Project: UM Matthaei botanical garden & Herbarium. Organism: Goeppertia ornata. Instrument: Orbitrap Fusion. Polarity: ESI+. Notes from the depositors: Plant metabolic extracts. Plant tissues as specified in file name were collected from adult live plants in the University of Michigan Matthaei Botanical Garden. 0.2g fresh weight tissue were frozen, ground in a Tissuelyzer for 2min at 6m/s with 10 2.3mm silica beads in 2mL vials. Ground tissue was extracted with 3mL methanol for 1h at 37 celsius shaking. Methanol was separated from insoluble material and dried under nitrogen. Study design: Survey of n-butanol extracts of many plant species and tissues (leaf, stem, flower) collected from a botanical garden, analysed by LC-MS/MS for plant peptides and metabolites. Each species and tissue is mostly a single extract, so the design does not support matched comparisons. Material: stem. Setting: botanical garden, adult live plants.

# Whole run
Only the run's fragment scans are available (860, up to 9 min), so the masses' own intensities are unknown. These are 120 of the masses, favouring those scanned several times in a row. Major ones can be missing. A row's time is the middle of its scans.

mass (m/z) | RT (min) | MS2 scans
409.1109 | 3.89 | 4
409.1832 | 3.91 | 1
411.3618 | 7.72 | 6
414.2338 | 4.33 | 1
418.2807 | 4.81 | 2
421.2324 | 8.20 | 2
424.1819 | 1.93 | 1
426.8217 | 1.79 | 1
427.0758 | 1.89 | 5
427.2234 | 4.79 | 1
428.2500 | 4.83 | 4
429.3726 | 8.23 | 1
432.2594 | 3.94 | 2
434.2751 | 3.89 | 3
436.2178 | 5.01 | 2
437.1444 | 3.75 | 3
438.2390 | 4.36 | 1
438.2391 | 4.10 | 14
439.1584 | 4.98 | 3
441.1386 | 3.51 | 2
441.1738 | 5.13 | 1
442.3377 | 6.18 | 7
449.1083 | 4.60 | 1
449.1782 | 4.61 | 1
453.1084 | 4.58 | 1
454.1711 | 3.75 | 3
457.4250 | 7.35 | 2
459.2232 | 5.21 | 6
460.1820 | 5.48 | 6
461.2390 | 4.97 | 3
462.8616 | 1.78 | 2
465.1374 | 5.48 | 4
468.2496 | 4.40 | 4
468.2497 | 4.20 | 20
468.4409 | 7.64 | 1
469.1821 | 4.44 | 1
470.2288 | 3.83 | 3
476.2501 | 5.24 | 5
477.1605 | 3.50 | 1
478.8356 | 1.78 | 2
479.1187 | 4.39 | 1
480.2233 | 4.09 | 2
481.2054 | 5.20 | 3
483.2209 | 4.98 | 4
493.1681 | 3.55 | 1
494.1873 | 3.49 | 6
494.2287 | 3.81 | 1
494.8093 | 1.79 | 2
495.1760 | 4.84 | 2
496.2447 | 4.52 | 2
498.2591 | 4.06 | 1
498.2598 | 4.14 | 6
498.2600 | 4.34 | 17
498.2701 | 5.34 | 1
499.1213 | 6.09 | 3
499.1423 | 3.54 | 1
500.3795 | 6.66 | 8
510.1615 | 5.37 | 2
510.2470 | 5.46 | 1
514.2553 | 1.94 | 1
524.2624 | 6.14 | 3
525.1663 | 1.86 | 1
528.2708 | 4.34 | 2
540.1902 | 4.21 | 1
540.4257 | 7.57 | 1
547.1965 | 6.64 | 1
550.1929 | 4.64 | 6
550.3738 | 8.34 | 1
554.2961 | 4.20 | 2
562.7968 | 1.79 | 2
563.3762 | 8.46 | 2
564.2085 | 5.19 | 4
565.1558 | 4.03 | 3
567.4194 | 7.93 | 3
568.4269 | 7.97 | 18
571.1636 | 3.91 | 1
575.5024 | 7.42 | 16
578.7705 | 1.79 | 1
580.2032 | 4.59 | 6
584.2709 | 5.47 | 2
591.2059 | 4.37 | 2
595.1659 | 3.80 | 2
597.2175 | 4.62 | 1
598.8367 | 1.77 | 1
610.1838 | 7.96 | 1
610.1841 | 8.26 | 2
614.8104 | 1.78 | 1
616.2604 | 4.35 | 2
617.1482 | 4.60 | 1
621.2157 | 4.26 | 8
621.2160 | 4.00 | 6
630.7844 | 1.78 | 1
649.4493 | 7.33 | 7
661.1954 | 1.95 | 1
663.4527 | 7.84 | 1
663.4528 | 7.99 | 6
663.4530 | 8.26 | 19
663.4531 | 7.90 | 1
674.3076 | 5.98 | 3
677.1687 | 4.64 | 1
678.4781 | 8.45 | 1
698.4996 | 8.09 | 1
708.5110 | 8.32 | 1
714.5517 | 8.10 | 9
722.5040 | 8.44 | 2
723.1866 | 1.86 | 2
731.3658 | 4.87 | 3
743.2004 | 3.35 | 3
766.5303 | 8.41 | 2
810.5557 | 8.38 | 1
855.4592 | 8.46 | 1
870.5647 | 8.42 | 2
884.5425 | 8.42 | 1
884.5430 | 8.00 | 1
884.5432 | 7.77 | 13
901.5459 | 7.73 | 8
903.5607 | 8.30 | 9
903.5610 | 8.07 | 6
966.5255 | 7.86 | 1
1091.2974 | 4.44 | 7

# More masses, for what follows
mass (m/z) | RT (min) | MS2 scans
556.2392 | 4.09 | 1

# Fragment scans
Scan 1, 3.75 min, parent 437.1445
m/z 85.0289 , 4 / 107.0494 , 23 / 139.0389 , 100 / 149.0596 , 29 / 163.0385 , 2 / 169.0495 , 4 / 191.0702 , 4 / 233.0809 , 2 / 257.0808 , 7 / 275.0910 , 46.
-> OCC1OC(Oc2cc(O)c3c(c2)OC(c2ccc(O)cc2)C(O)C3)C(O)C(O)C1O or a close isomer (C21H24O10, [M+H]+). (p = 0.94). Class: Flavonoids.
Assigned peaks: 275.0910: C15H15O5+; 257.0808: C15H13O4+; 191.0702: C11H11O3+; 149.0596: C9H9O2+; 139.0389: C7H7O3+; 107.0494: C7H7O+; 85.0289: C4H5O2+
Ranked candidates for C21H24O10 [M+H]+: OCC1OC(Oc2cc(O)c3c(c2)OC(c2ccc(O)cc2)C(O)C3)C(O)C(O)C1O, p=39%; epiafzelechin 3-o-beta-d-allopyranoside, OCC1OC(OC2Cc3c(O)cc(O)cc3OC2c2ccc(O)cc2)C(O)C(O)C1O, p=7%; OCC1OC(Oc2cc(O)cc3c2CC(O)C(c2ccc(O)cc2)O3)C(O)C(O)C1O, p=4%; OCC1OC(Oc2ccc(C3Oc4cc(O)cc(O)c4CC3O)cc2)C(O)C(O)C1O, p=4%; something else, p=46%

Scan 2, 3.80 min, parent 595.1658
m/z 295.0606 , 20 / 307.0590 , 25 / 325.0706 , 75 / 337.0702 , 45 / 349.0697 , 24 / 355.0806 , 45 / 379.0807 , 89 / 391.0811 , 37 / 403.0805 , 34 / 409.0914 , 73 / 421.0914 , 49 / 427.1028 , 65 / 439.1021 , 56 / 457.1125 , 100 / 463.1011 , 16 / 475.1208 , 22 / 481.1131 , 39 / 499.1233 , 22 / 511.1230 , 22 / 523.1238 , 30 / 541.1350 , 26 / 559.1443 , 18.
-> Putatively Vicenin 2 (C27H30O15, [M+H]+): O=c1cc(-c2ccc(O)cc2)oc2c(C3OC(CO)C(O)C(O)C3O)c(O)c(C3OC(CO)C(O)C(O)C3O)c(O)c12. Compound class: Phenylpropanoids and polyketides > Flavonoids.
Assigned peaks: 559.1443: C27H27O13+; 541.1350: C27H25O12+; 523.1238: C27H23O11+; 511.1230: C26H23O11+; 499.1233: C25H23O11+; 481.1131: C25H21O10+; 463.1011: C25H19O9+; 457.1125: C23H21O10+; 427.1028: C22H19O9+; 355.0806: C19H15O7+; 337.0702: C19H13O6+; 325.0706: C18H13O6+; 307.0590: C18H11O5+; 295.0606: C17H11O5+

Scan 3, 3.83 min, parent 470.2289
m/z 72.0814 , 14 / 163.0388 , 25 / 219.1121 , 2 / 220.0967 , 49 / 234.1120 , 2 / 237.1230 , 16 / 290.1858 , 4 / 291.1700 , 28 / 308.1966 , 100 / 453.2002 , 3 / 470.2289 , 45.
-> [M+H]+ of C25H31N3O6; a weak lead is NCCCN(CCCCNC(=O)C=Cc1ccc(O)c(O)c1)C(=O)C=Cc1ccc(O)c(O)c1 or something close to it. (p = 0.53).
Assigned peaks: 470.2289: C25H32N3O6+ precursor; 308.1966: C16H26N3O3+; 291.1700: C16H23N2O3+; 237.1230: C12H17N2O3+; 220.0967: C12H14NO3+; 163.0388: C9H7O3+; 72.0814: C4H10N+

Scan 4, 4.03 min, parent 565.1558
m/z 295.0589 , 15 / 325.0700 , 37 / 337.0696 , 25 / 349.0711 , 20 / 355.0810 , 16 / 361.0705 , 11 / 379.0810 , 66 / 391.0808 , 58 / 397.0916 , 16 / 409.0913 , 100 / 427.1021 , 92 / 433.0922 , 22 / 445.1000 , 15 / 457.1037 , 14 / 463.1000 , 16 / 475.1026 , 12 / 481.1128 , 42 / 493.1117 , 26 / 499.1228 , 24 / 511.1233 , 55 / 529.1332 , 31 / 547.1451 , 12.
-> Level 2: Isoschaftoside | C26H28O14 | [M+H]+ | O=c1cc(-c2ccc(O)cc2)oc2c(C3OC(CO)C(O)C(O)C3O)c(O)c(C3OCC(O)C(O)C3O)c(O)c12 Alternative with the same formula: Schaftoside (O=c1cc(-c2ccc(O)cc2)oc2c(C3OCC(O)C(O)C3O)c(O)c(C3OC(CO)C(O)C(O)C3O)c(O)c12). Class: Phenylpropanoids and polyketides > Flavonoids.
Assigned peaks: 529.1332: C26H25O12+; 511.1233: C26H23O11+; 499.1228: C25H23O11+; 493.1117: C26H21O10+; 481.1128: C25H21O10+; 475.1026: C26H19O9+; 445.1000: C18H21O13+; 433.0922: C24H17O8+; 427.1021: C22H19O9+; 397.0916: C21H17O8+; 355.0810: C19H15O7+; 337.0696: C19H13O6+; 325.0700: C18H13O6+; 295.0589: C17H11O5+

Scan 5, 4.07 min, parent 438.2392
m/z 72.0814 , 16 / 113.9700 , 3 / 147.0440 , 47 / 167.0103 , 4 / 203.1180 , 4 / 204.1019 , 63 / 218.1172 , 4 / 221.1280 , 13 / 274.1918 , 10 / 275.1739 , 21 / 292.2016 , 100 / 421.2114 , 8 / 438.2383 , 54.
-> C25H31N3O4, [M+H]+: Dicoumaroyl Spermidine or an isomer (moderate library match). O=C(C=Cc1ccc(O)cc1)NCCCCNCCCNC(=O)C=Cc1ccc(O)cc1. (Benzene and substituted derivatives).
Assigned peaks: 438.2383: C25H32N3O4+ precursor; 421.2114: C25H29N2O4+; 292.2016: C16H26N3O2+; 274.1918: C16H24N3O+; 221.1280: C12H17N2O2+; 204.1019: C12H14NO2+; 203.1180: C12H15N2O+; 147.0440: C9H7O2+; 72.0814: C4H10N+

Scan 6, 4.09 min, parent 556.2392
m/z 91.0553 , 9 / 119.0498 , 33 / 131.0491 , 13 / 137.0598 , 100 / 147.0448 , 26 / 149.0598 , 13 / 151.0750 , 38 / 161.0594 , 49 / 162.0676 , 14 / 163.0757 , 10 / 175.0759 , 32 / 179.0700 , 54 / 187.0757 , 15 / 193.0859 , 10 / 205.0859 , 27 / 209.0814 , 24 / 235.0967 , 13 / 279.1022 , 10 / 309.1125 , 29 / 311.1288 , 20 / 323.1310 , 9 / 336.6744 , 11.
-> [M+NH4]+ of C26H34O12; a weak lead is COc1cc(C(OC2OC(CO)C(O)C(O)C2O)C(CO)Oc2ccc(C=CCO)cc2OC)ccc1O or something close to it. (p = 0.52).
Assigned peaks: 279.1022: C18H15O3+; 235.0967: C13H15O4+; 209.0814: C11H13O4+; 205.0859: C12H13O3+; 193.0859: C11H13O3+; 187.0757: C12H11O2+; 179.0700: C10H11O3+; 175.0759: C11H11O2+; 163.0757: C10H11O2+; 162.0676: C10H10O2+•; 161.0594: C10H9O2+; 151.0750: C9H11O2+; 149.0598: C9H9O2+; 147.0448: C9H7O2+; 137.0598: C8H9O2+; 131.0491: C9H7O+; 119.0498: C8H7O+; 91.0553: C7H7+

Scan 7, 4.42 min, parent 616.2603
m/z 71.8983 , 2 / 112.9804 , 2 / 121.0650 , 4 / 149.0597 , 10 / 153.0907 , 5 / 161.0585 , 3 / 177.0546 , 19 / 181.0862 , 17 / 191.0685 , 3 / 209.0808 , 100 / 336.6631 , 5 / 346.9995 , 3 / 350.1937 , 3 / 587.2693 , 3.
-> [M+NH4]+ of C28H38O14; a weak lead is COc1cc(C=CCO)cc(OC)c1OC(CO)C(O)c1cc(OC)c(OC2OC(CO)C(O)C(O)C2O)c(OC)c1 or something close to it. (p = 0.52). Class: Lignan glycosides.
Assigned peaks: 209.0808: C11H13O4+; 181.0862: C10H13O3+; 177.0546: C10H9O3+; 153.0907: C9H13O2+; 149.0597: C9H9O2+
Ranked candidates for C28H38O14 [M+NH4]+: COc1cc(C=CCO)cc(OC)c1OC(CO)C(O)c1cc(OC)c(OC2OC(CO)C(O)C(O)C2O)c(OC)c1, p=11%; COc1cc(C(O)C(COC2OC(CO)C(O)C(O)C2O)Oc2c(OC)cc(C=CCO)cc2OC)cc(OC)c1O, p=9%; COc1cc(C(O)C(CO)Oc2c(OC)cc(C=CCOC3OC(CO)C(O)C(O)C3O)cc2OC)cc(OC)c1O, p=4%; COc1cc(C(O)C(COC2C(O)OC(CO)C(O)C2O)Oc2c(OC)cc(C=CCO)cc2OC)cc(OC)c1O, p=3%; something else, p=73%

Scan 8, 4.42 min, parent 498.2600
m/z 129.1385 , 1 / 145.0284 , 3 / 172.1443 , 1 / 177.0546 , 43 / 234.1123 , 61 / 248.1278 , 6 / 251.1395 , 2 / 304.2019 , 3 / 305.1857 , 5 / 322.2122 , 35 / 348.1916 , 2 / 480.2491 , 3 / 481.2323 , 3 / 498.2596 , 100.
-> Di-feruloyl-spermidine, C27H35N3O6, [M+H]+, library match (level 2). SMILES COc1cc(C=CC(=O)NCCCCNCCCNC(=O)C=Cc2ccc(O)c(OC)c2)ccc1O. Class: Phenols.
Assigned peaks: 498.2596: C27H36N3O6+ precursor; 322.2122: C17H28N3O3+; 305.1857: C17H25N2O3+; 234.1123: C13H16NO3+ from *CCCNC(=O)C=Cc1ccc(O)c(OC)c1; 177.0546: C10H9O3+ feruloyl acylium; 145.0284: C9H5O2+

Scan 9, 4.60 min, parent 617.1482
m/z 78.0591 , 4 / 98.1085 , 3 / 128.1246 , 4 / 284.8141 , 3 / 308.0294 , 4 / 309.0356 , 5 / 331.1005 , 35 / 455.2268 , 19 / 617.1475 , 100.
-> Likely kaempferol-3-O-rutinoside, CC1OC(OCC2OC(Oc3c(-c4ccc(O)cc4)oc4cc(O)cc(O)c4c3=O)C(O)C(O)C2O)C(O)C(O)C1O or a close isomer (C27H30O15, [M+Na]+). (p = 0.72). Class: Flavonoids.
Assigned peaks: 617.1475: C27H30NaO15+ precursor; 331.1005: C12H20NaO9+; 309.0356: C15H10NaO6+; 308.0294: C15H9NaO6+•

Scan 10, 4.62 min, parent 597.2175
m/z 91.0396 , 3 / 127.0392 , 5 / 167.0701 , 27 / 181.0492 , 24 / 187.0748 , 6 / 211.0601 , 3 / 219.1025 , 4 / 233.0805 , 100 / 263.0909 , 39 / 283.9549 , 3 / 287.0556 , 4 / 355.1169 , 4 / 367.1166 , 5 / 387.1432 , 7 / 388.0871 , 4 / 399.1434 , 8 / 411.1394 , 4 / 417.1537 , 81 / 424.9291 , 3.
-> [M+H]+ of C28H36O14; a weak lead is COc1cc(C(=O)C2COC(c3cc(OC)c(OC4OC(CO)C(O)C(O)C4O)c(OC)c3)C2CO)cc(OC)c1O or something close to it. (p = 0.51). Class: Lignan glycosides.
Assigned peaks: 417.1537: C22H25O8+; 399.1434: C22H23O7+; 387.1432: C21H23O7+; 287.0556: C15H11O6+; 263.0909: C14H15O5+; 233.0805: C13H13O4+; 187.0748: C12H11O2+; 181.0492: C9H9O4+; 167.0701: C9H11O3+; 127.0392: C6H7O3+

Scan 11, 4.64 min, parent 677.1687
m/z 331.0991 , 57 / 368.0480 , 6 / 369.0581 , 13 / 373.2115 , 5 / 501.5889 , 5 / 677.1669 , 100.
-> [M+Na]+ of C29H34O17; a weak lead is Monoxerutin, CC1OC(OCC2OC(Oc3c(-c4ccc(O)c(O)c4)oc4cc(OCCO)cc(O)c4c3=O)C(O)C(O)C2O)C(O)C(O)C1O or something close to it. (p = 0.52). Class: Flavonoids.
Assigned peaks: 677.1669: C29H34NaO17+ precursor; 369.0581: C17H14NaO8+; 331.0991: C12H20NaO9+
Ranked candidates for C29H34O17 [M+Na]+: Monoxerutin, CC1OC(OCC2OC(Oc3c(-c4ccc(O)c(O)c4)oc4cc(OCCO)cc(O)c4c3=O)C(O)C(O)C2O)C(O)C(O)C1O, p=37%; CC1OC(OCC2OC(Oc3c(-c4ccc(OCCO)c(O)c4)oc4cc(O)cc(O)c4c3=O)C(O)C(O)C2O)C(O)C(O)C1O, p=10%; CC1OC(OCC2OC(Oc3c(-c4ccc(O)c(OCCO)c4)oc4cc(O)cc(O)c4c3=O)C(O)C(O)C2O)C(O)C(O)C1O, p=8%; COc1cc(-c2oc3cc(O)cc(O)c3c(=O)c2OC2OC(COC3OC(C)C(O)C(O)C3O)C(O)C(O)C2O)cc(OC)c1O, p=7%; something else, p=38%

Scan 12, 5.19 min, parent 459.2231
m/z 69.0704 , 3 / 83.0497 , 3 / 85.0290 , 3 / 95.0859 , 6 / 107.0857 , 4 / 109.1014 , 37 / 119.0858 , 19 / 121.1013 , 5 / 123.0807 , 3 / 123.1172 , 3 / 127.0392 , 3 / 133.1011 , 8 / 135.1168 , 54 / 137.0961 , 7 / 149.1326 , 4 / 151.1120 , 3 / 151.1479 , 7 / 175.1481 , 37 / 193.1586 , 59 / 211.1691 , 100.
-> [M+H]+ of C22H34O10; a weak lead is CC1=CC(=O)CC(C)(C)C1CCC(C)OC1OC(COC(=O)CC(=O)O)C(O)C(O)C1O or something close to it. (p = 0.70). Class: Fatty Acyls.
Assigned peaks: 211.1691: C13H23O2+; 193.1586: C13H21O+; 175.1481: C13H19+; 151.1479: C11H19+; 149.1326: C11H17+; 137.0961: C9H13O+; 135.1168: C10H15+; 133.1011: C10H13+; 121.1013: C9H13+; 119.0858: C9H11+; 109.1014: C8H13+; 107.0857: C8H11+; 95.0859: C7H11+

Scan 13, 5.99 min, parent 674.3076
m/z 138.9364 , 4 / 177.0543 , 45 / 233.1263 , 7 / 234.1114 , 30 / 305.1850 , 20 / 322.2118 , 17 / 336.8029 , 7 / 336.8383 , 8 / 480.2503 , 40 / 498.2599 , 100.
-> Tentatively N(1),N(5),N(10)-triferuloyl spermidine, COc1cc(C=CC(=O)NCCCCN(CCCNC(=O)C=Cc2ccc(O)c(OC)c2)C(=O)C=Cc2ccc(O)c(OC)c2)ccc1O (C37H43N3O9, [M+H]+). (p = 0.53). Class: Cinnamic acids and derivatives.
Assigned peaks: 498.2599: C27H36N3O6+; 480.2503: C27H34N3O5+; 322.2118: C17H28N3O3+; 305.1850: C17H25N2O3+; 177.0543: C10H9O3+
Ranked candidates for C37H43N3O9 [M+H]+: N(1),N(5),N(10)-triferuloyl spermidine, COc1cc(C=CC(=O)NCCCCN(CCCNC(=O)C=Cc2ccc(O)c(OC)c2)C(=O)C=Cc2ccc(O)c(OC)c2)ccc1O, p=53%; COc1cc(C=CC(=O)C(CCCNCCCN)N(C(=O)C=Cc2ccc(O)c(OC)c2)C(=O)C=Cc2ccc(O)c(OC)c2)ccc1O, p=4%; something else, p=43%

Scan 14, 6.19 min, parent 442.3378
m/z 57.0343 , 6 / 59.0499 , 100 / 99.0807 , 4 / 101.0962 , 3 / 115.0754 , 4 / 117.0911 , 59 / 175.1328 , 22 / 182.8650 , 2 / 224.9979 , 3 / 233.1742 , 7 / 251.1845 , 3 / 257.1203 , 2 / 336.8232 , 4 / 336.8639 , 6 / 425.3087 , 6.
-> [M+NH4]+ of C21H44O8, probably PPG (7), CC(O)COC(C)COC(C)COC(C)COC(C)COC(C)COC(C)CO. (p = 0.86). Class: Organooxygen compounds.
Assigned peaks: 233.1742: C12H25O4+; 175.1328: C9H19O3+; 117.0911: C6H13O2+; 59.0499: C3H7O+; 57.0343: C3H5O+
Ranked candidates for C21H44O8 [M+NH4]+: PPG (7), CC(O)COC(C)COC(C)COC(C)COC(C)COC(C)COC(C)CO, p=86%; CC(O)COCC(C)OCC(C)OCC(C)OCC(C)OCC(C)OCC(C)O, p=3%; something else, p=11%

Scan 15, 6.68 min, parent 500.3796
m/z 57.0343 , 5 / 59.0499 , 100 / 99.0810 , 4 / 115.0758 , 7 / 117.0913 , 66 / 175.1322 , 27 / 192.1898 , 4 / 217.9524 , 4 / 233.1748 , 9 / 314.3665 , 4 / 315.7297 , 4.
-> [M+NH4]+ of C24H50O9, probably PPG (8), CC(O)COC(C)COC(C)COC(C)COC(C)COC(C)COC(C)COC(C)CO. (p = 0.72). Class: Organooxygen compounds.
Assigned peaks: 233.1748: C12H25O4+; 175.1322: C9H19O3+; 117.0913: C6H13O2+; 115.0758: C6H11O2+; 59.0499: C3H7O+; 57.0343: C3H5O+
Ranked candidates for C24H50O9 [M+NH4]+: PPG (8), CC(O)COC(C)COC(C)COC(C)COC(C)COC(C)COC(C)COC(C)CO, p=72%; CC(O)COC(C)COC(C)COC(C)COCC(C)OCC(C)OCC(C)OCC(C)O, p=6%; something else, p=22%

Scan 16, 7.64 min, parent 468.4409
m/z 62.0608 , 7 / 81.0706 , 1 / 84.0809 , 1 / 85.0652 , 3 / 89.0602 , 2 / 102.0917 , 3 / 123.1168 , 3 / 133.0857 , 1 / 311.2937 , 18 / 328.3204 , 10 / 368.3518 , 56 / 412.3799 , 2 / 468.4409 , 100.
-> Likely CCCCCCCCCCCCCCCCCC(=O)OCCN1C(C)(C)CC(O)CC1(C)C or a close isomer (C29H57NO3, [M+H]+). (p = 0.71). Class: Fatty Acyls.
Assigned peaks: 468.4409: C29H58NO3+ precursor; 368.3518: C23H46NO2+; 328.3204: C20H42NO2+; 311.2937: C20H39O2+; 123.1168: C9H15+; 102.0917: C5H12NO+; 85.0652: C5H9O+; 62.0608: C2H8NO+

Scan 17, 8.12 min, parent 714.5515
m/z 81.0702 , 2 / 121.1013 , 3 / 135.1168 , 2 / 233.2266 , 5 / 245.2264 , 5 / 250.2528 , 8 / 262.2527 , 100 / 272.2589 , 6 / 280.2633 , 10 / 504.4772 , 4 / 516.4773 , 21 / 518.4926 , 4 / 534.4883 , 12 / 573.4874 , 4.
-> Tentatively the lipid HexCer 34:2;O3 (C40H75NO9, [M+H]+). (p = 0.63).
Assigned peaks: 573.4874: C37H65O4+; 534.4883: C34H64NO3+; 518.4926: C34H64NO2+; 516.4773: C34H62NO2+; 504.4772: C33H62NO2+; 280.2633: C18H34NO+; 272.2589: C16H34NO2+; 262.2527: C18H32N+; 250.2528: C17H32N+; 245.2264: C18H29+; 233.2266: C17H29+

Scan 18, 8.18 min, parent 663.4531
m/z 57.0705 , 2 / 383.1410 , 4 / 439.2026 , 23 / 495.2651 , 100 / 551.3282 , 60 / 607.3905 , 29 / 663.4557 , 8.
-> Neutral formula C42H63O4P ([M+H]+); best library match Tris(2,4-di-tert-butylphenyl)phosphate, SMILES CC(C)(C)c1ccc(OP(=O)(Oc2ccc(C(C)(C)C)cc2C(C)(C)C)Oc2ccc(C(C)(C)C)cc2C(C)(C)C)c(C(C)(C)C)c1. Belongs to Organic acids and derivatives > Organic phosphoric acids and derivatives.
Assigned peaks: 663.4557: C42H64O4P+ precursor; 607.3905: C38H56O4P+; 551.3282: C34H48O4P+; 495.2651: C30H40O4P+; 439.2026: C26H32O4P+; 383.1410: C22H24O4P+

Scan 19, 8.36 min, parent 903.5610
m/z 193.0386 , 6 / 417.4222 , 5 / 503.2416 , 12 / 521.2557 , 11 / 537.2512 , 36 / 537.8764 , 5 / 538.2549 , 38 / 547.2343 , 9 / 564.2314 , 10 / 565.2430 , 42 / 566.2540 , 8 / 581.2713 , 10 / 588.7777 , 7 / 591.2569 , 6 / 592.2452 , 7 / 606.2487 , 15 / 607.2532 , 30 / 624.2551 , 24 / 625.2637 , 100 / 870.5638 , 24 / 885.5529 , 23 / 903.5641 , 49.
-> [M+H]+ of C55H74N4O7; a weak lead is C=Cc1c(C)c2cc3nc(c4c5nc(cc6[nH]c(cc1[nH]2)c(C)c6CC)C(C)=C5C(=O)OC4(O)C(=O)OC)C(CCC(=O)OCC=C(C)CCCC(C)CCCC(C)CCCC(C)C)C3C or something close to it. (p = 0.61). Class: Tetrapyrroles and derivatives.
Assigned peaks: 903.5641: C55H75N4O7+ precursor; 885.5529: C55H73N4O6+; 625.2637: C35H37N4O7+; 607.2532: C35H35N4O6+; 606.2487: C37H36NO7+; 592.2452: C35H34N3O6+; 566.2540: C35H36NO6+; 565.2430: C33H33N4O5+; 547.2343: C33H31N4O4+; 538.2549: C29H36N3O7+; 537.2512: C32H33N4O4+; 417.4222: C28H53N2+

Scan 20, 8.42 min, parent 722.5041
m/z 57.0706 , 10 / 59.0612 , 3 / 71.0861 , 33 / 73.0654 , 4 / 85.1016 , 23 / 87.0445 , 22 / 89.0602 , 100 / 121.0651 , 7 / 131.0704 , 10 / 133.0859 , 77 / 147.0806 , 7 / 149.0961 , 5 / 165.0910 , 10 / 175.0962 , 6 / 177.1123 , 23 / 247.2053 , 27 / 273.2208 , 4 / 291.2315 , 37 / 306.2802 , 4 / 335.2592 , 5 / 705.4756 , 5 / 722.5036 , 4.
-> [M+NH4]+ of C37H68O12; a weak lead is CCCCCCCCCc1ccc(OCCOCCOCCOCCOCCOCCOCCOCCOCCOCCOCCO)cc1 or something close to it. (p = 0.52). Class: Phenol ethers.
Assigned peaks: 722.5036: C37H72NO12+ precursor; 705.4756: C37H69O12+; 335.2592: C21H35O3+; 306.2802: C20H36NO+; 291.2315: C19H31O2+; 273.2208: C19H29O+; 247.2053: C17H27O+; 177.1123: C8H17O4+; 175.0962: C8H15O4+; 165.0910: C10H13O2+; 149.0961: C10H13O+; 147.0806: C10H11O+; 133.0859: C6H13O3+; 131.0704: C6H11O3+; 121.0651: C8H9O+; 89.0602: C4H9O2+; 87.0445: C4H7O2+; 85.1016: C6H13+; 71.0861: C5H11+; 57.0706: C4H9+
Ranked candidates for C37H68O12 [M+NH4]+: CCCCCCCCCc1ccc(OCCOCCOCCOCCOCCOCCOCCOCCOCCOCCOCCO)cc1, p=37%; CCCCCCC(C)(C)c1ccc(OCCOCCOCCOCCOCCOCCOCCOCCOCCOCCOCCO)cc1, p=11%; CCC(C)CCC(CC)c1ccc(OCCOCCOCCOCCOCCOCCOCCOCCOCCOCCOCCO)cc1, p=6%; something else, p=46%

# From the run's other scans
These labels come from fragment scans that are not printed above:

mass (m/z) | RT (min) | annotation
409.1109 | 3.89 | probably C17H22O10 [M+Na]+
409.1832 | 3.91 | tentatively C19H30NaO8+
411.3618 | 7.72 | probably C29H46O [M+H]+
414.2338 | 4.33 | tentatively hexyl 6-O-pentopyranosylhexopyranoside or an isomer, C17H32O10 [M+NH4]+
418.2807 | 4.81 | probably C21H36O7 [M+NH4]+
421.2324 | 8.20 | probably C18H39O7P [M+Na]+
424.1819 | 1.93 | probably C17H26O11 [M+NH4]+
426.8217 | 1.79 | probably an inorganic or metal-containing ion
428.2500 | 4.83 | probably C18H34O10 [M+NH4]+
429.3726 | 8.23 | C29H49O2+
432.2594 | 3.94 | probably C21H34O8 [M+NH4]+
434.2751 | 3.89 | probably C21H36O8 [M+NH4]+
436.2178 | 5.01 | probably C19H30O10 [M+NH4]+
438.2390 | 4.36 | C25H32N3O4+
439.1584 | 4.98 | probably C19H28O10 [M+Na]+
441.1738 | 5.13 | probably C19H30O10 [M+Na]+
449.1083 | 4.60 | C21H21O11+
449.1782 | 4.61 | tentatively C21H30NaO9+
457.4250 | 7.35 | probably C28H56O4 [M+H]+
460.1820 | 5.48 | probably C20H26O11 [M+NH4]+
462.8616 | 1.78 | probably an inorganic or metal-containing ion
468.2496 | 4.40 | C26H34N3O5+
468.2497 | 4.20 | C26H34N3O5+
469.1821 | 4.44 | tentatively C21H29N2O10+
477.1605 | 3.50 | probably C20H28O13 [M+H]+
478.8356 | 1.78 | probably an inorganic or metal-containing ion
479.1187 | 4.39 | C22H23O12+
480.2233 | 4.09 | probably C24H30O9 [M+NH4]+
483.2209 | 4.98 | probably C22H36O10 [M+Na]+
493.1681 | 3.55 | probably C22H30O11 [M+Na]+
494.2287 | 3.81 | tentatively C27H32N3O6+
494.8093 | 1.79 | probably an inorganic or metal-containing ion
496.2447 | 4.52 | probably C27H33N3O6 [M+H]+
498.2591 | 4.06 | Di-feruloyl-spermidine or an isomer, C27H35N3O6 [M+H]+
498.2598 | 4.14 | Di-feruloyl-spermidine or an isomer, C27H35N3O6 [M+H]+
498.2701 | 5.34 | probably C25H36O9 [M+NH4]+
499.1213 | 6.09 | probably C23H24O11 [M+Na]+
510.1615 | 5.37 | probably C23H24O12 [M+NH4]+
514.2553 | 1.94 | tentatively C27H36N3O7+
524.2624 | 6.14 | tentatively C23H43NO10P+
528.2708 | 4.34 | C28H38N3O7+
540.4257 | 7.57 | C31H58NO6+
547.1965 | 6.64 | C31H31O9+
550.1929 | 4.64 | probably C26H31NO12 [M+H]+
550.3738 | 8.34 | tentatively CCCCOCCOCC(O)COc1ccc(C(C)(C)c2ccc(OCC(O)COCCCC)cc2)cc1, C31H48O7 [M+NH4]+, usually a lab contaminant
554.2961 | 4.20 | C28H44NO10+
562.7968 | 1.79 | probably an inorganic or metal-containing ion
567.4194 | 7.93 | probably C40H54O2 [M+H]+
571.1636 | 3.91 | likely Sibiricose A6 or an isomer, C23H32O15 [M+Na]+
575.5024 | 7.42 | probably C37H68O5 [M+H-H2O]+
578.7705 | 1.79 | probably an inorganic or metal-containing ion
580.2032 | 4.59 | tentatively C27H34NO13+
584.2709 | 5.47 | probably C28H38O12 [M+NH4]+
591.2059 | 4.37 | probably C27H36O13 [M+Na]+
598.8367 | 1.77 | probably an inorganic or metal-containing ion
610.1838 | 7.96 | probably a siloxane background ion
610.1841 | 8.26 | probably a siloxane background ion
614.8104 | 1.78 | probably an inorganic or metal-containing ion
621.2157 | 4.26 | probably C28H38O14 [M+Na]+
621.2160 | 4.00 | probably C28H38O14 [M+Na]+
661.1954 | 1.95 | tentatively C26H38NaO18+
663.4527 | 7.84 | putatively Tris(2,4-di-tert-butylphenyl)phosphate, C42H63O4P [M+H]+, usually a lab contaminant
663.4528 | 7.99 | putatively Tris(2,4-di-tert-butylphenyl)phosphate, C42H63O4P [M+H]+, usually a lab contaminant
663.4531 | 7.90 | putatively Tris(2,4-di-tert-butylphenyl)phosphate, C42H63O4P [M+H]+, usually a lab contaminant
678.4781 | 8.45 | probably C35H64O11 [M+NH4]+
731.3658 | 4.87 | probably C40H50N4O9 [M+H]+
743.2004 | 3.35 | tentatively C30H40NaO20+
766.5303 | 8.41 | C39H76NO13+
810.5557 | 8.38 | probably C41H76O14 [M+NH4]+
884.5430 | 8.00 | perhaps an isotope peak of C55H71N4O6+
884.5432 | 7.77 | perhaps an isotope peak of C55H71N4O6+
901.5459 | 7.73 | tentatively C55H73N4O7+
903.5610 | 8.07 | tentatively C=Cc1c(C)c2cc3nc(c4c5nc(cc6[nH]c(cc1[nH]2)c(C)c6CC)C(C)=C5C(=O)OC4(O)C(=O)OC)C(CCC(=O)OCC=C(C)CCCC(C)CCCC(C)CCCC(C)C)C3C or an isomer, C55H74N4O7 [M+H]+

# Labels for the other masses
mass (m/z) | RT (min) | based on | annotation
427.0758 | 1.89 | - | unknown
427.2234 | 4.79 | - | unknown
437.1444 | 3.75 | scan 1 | OCC1OC(Oc2cc(O)c3c(c2)OC(c2ccc(O)cc2)C(O)C3)C(O)C(O)C1O or an isomer, C21H24O10 [M+H]+
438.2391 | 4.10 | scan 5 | tentatively Dicoumaroyl Spermidine or an isomer, C25H31N3O4 [M+H]+
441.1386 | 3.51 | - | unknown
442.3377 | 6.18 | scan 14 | likely PPG (7), C21H44O8 [M+NH4]+, usually a lab contaminant
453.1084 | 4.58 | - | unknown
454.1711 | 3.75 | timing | probably [M+NH4]+ of the molecule that gives 437.1444 (C21H24O10)
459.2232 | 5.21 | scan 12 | tentatively CC1=CC(=O)CC(C)(C)C1CCC(C)OC1OC(COC(=O)CC(=O)O)C(O)C(O)C1O or an isomer, C22H34O10 [M+H]+
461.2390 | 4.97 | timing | probably [M+H]+ of the molecule that gives 483.2209 (C22H36O10)
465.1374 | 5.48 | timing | probably [M+Na]+ of the molecule that gives 460.1820 (C20H26O11)
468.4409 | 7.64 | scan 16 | likely CCCCCCCCCCCCCCCCCC(=O)OCCN1C(C)(C)CC(O)CC1(C)C or an isomer, C29H57NO3 [M+H]+, usually a lab contaminant
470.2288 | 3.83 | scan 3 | tentatively NCCCN(CCCCNC(=O)C=Cc1ccc(O)c(O)c1)C(=O)C=Cc1ccc(O)c(O)c1 or an isomer, C25H31N3O6 [M+H]+
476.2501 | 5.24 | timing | probably [M+NH4]+ of the molecule that gives 459.2232 (C22H34O10)
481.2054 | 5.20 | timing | probably [M+Na]+ of the molecule that gives 459.2232 (C22H34O10)
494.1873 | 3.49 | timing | probably [M+NH4]+ of the molecule that gives 477.1605 (C20H28O13)
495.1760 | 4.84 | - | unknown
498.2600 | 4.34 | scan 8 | putatively Di-feruloyl-spermidine, C27H35N3O6 [M+H]+
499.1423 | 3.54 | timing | probably [M+Na]+ of the molecule that gives 477.1605 (C20H28O13)
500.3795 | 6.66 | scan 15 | likely PPG (8), C24H50O9 [M+NH4]+, usually a lab contaminant
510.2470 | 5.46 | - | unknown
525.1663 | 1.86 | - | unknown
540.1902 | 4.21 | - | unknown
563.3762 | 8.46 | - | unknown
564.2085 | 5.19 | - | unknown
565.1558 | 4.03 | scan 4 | putatively Isoschaftoside or an isomer, C26H28O14 [M+H]+
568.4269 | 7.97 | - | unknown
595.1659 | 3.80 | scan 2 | putatively Vicenin 2, C27H30O15 [M+H]+
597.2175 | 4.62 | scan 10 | tentatively COc1cc(C(=O)C2COC(c3cc(OC)c(OC4OC(CO)C(O)C(O)C4O)c(OC)c3)C2CO)cc(OC)c1O or an isomer, C28H36O14 [M+H]+
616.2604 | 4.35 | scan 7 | tentatively COc1cc(C=CCO)cc(OC)c1OC(CO)C(O)c1cc(OC)c(OC2OC(CO)C(O)C(O)C2O)c(OC)c1 or an isomer, C28H38O14 [M+NH4]+
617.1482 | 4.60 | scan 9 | likely kaempferol-3-O-rutinoside or an isomer, C27H30O15 [M+Na]+
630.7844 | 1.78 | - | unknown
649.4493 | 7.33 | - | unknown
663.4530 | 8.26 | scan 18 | putatively Tris(2,4-di-tert-butylphenyl)phosphate, C42H63O4P [M+H]+, usually a lab contaminant
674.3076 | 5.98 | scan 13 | tentatively N(1),N(5),N(10)-triferuloyl spermidine, C37H43N3O9 [M+H]+
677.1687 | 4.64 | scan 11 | tentatively Monoxerutin or an isomer, C29H34O17 [M+Na]+
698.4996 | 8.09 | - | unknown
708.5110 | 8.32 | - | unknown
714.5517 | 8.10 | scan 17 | tentatively HexCer 34:2;O3, C40H75NO9 [M+H]+
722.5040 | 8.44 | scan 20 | tentatively CCCCCCCCCc1ccc(OCCOCCOCCOCCOCCOCCOCCOCCOCCOCCOCCO)cc1 or an isomer, C37H68O12 [M+NH4]+, usually a lab contaminant
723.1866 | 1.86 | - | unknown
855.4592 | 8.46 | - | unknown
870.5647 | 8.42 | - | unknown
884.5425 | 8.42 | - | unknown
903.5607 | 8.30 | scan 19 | tentatively C=Cc1c(C)c2cc3nc(c4c5nc(cc6[nH]c(cc1[nH]2)c(C)c6CC)C(C)=C5C(=O)OC4(O)C(=O)OC)C(CCC(=O)OCC=C(C)CCCC(C)CCCC(C)CCCC(C)C)C3C or an isomer, C55H74N4O7 [M+H]+
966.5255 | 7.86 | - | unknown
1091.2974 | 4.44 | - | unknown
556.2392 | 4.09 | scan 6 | tentatively COc1cc(C(OC2OC(CO)C(O)C(O)C2O)C(CO)Oc2ccc(C=CCO)cc2OC)ccc1O or an isomer, C26H34O12 [M+NH4]+

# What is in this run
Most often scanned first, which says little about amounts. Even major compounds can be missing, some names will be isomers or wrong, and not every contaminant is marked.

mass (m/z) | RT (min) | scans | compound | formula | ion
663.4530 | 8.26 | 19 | putatively Tris(2,4-di-tert-butylphenyl)phosphate, usually a lab contaminant | C42H63O4P | [M+H]+
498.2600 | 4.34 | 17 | putatively Di-feruloyl-spermidine | C27H35N3O6 | [M+H]+
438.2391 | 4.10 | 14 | tentatively Dicoumaroyl Spermidine or an isomer | C25H31N3O4 | [M+H]+
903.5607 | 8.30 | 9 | tentatively C=Cc1c(C)c2cc3nc(c4c5nc(cc6[nH]c(cc1[nH]2)c(C)c6CC)C(C)=C5C(=O)OC4(O)C(=O)OC)C(CCC(=O)OCC=C(C)CCCC(C)CCCC(C)CCCC(C)C)C3C or an isomer | C55H74N4O7 | [M+H]+
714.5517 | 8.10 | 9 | tentatively HexCer 34:2;O3 | C40H75NO9 | [M+H]+
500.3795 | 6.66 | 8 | likely PPG (8), usually a lab contaminant | C24H50O9 | [M+NH4]+
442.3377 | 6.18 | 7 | likely PPG (7), usually a lab contaminant | C21H44O8 | [M+NH4]+
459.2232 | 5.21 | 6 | tentatively CC1=CC(=O)CC(C)(C)C1CCC(C)OC1OC(COC(=O)CC(=O)O)C(O)C(O)C1O or an isomer | C22H34O10 | [M+H]+
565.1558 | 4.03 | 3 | putatively Isoschaftoside or an isomer | C26H28O14 | [M+H]+
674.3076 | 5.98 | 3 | tentatively N(1),N(5),N(10)-triferuloyl spermidine | C37H43N3O9 | [M+H]+
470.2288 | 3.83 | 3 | tentatively NCCCN(CCCCNC(=O)C=Cc1ccc(O)c(O)c1)C(=O)C=Cc1ccc(O)c(O)c1 or an isomer | C25H31N3O6 | [M+H]+
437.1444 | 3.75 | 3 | OCC1OC(Oc2cc(O)c3c(c2)OC(c2ccc(O)cc2)C(O)C3)C(O)C(O)C1O or an isomer | C21H24O10 | [M+H]+
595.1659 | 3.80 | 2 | putatively Vicenin 2 | C27H30O15 | [M+H]+
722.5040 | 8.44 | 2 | tentatively CCCCCCCCCc1ccc(OCCOCCOCCOCCOCCOCCOCCOCCOCCOCCOCCO)cc1 or an isomer, usually a lab contaminant | C37H68O12 | [M+NH4]+
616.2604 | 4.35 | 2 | tentatively COc1cc(C=CCO)cc(OC)c1OC(CO)C(O)c1cc(OC)c(OC2OC(CO)C(O)C(O)C2O)c(OC)c1 or an isomer | C28H38O14 | [M+NH4]+
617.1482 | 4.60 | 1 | likely kaempferol-3-O-rutinoside or an isomer | C27H30O15 | [M+Na]+
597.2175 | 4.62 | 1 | tentatively COc1cc(C(=O)C2COC(c3cc(OC)c(OC4OC(CO)C(O)C(O)C4O)c(OC)c3)C2CO)cc(OC)c1O or an isomer | C28H36O14 | [M+H]+
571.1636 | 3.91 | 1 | likely Sibiricose A6 or an isomer | C23H32O15 | [M+Na]+
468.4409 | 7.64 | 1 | likely CCCCCCCCCCCCCCCCCC(=O)OCCN1C(C)(C)CC(O)CC1(C)C or an isomer, usually a lab contaminant | C29H57NO3 | [M+H]+
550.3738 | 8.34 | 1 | tentatively CCCCOCCOCC(O)COc1ccc(C(C)(C)c2ccc(OCC(O)COCCCC)cc2)cc1, usually a lab contaminant | C31H48O7 | [M+NH4]+
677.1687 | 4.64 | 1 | tentatively Monoxerutin or an isomer | C29H34O17 | [M+Na]+
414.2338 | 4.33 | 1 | tentatively hexyl 6-O-pentopyranosylhexopyranoside or an isomer | C17H32O10 | [M+NH4]+
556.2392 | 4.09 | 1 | tentatively COc1cc(C(OC2OC(CO)C(O)C(O)C2O)C(CO)Oc2ccc(C=CCO)cc2OC)ccc1O or an isomer | C26H34O12 | [M+NH4]+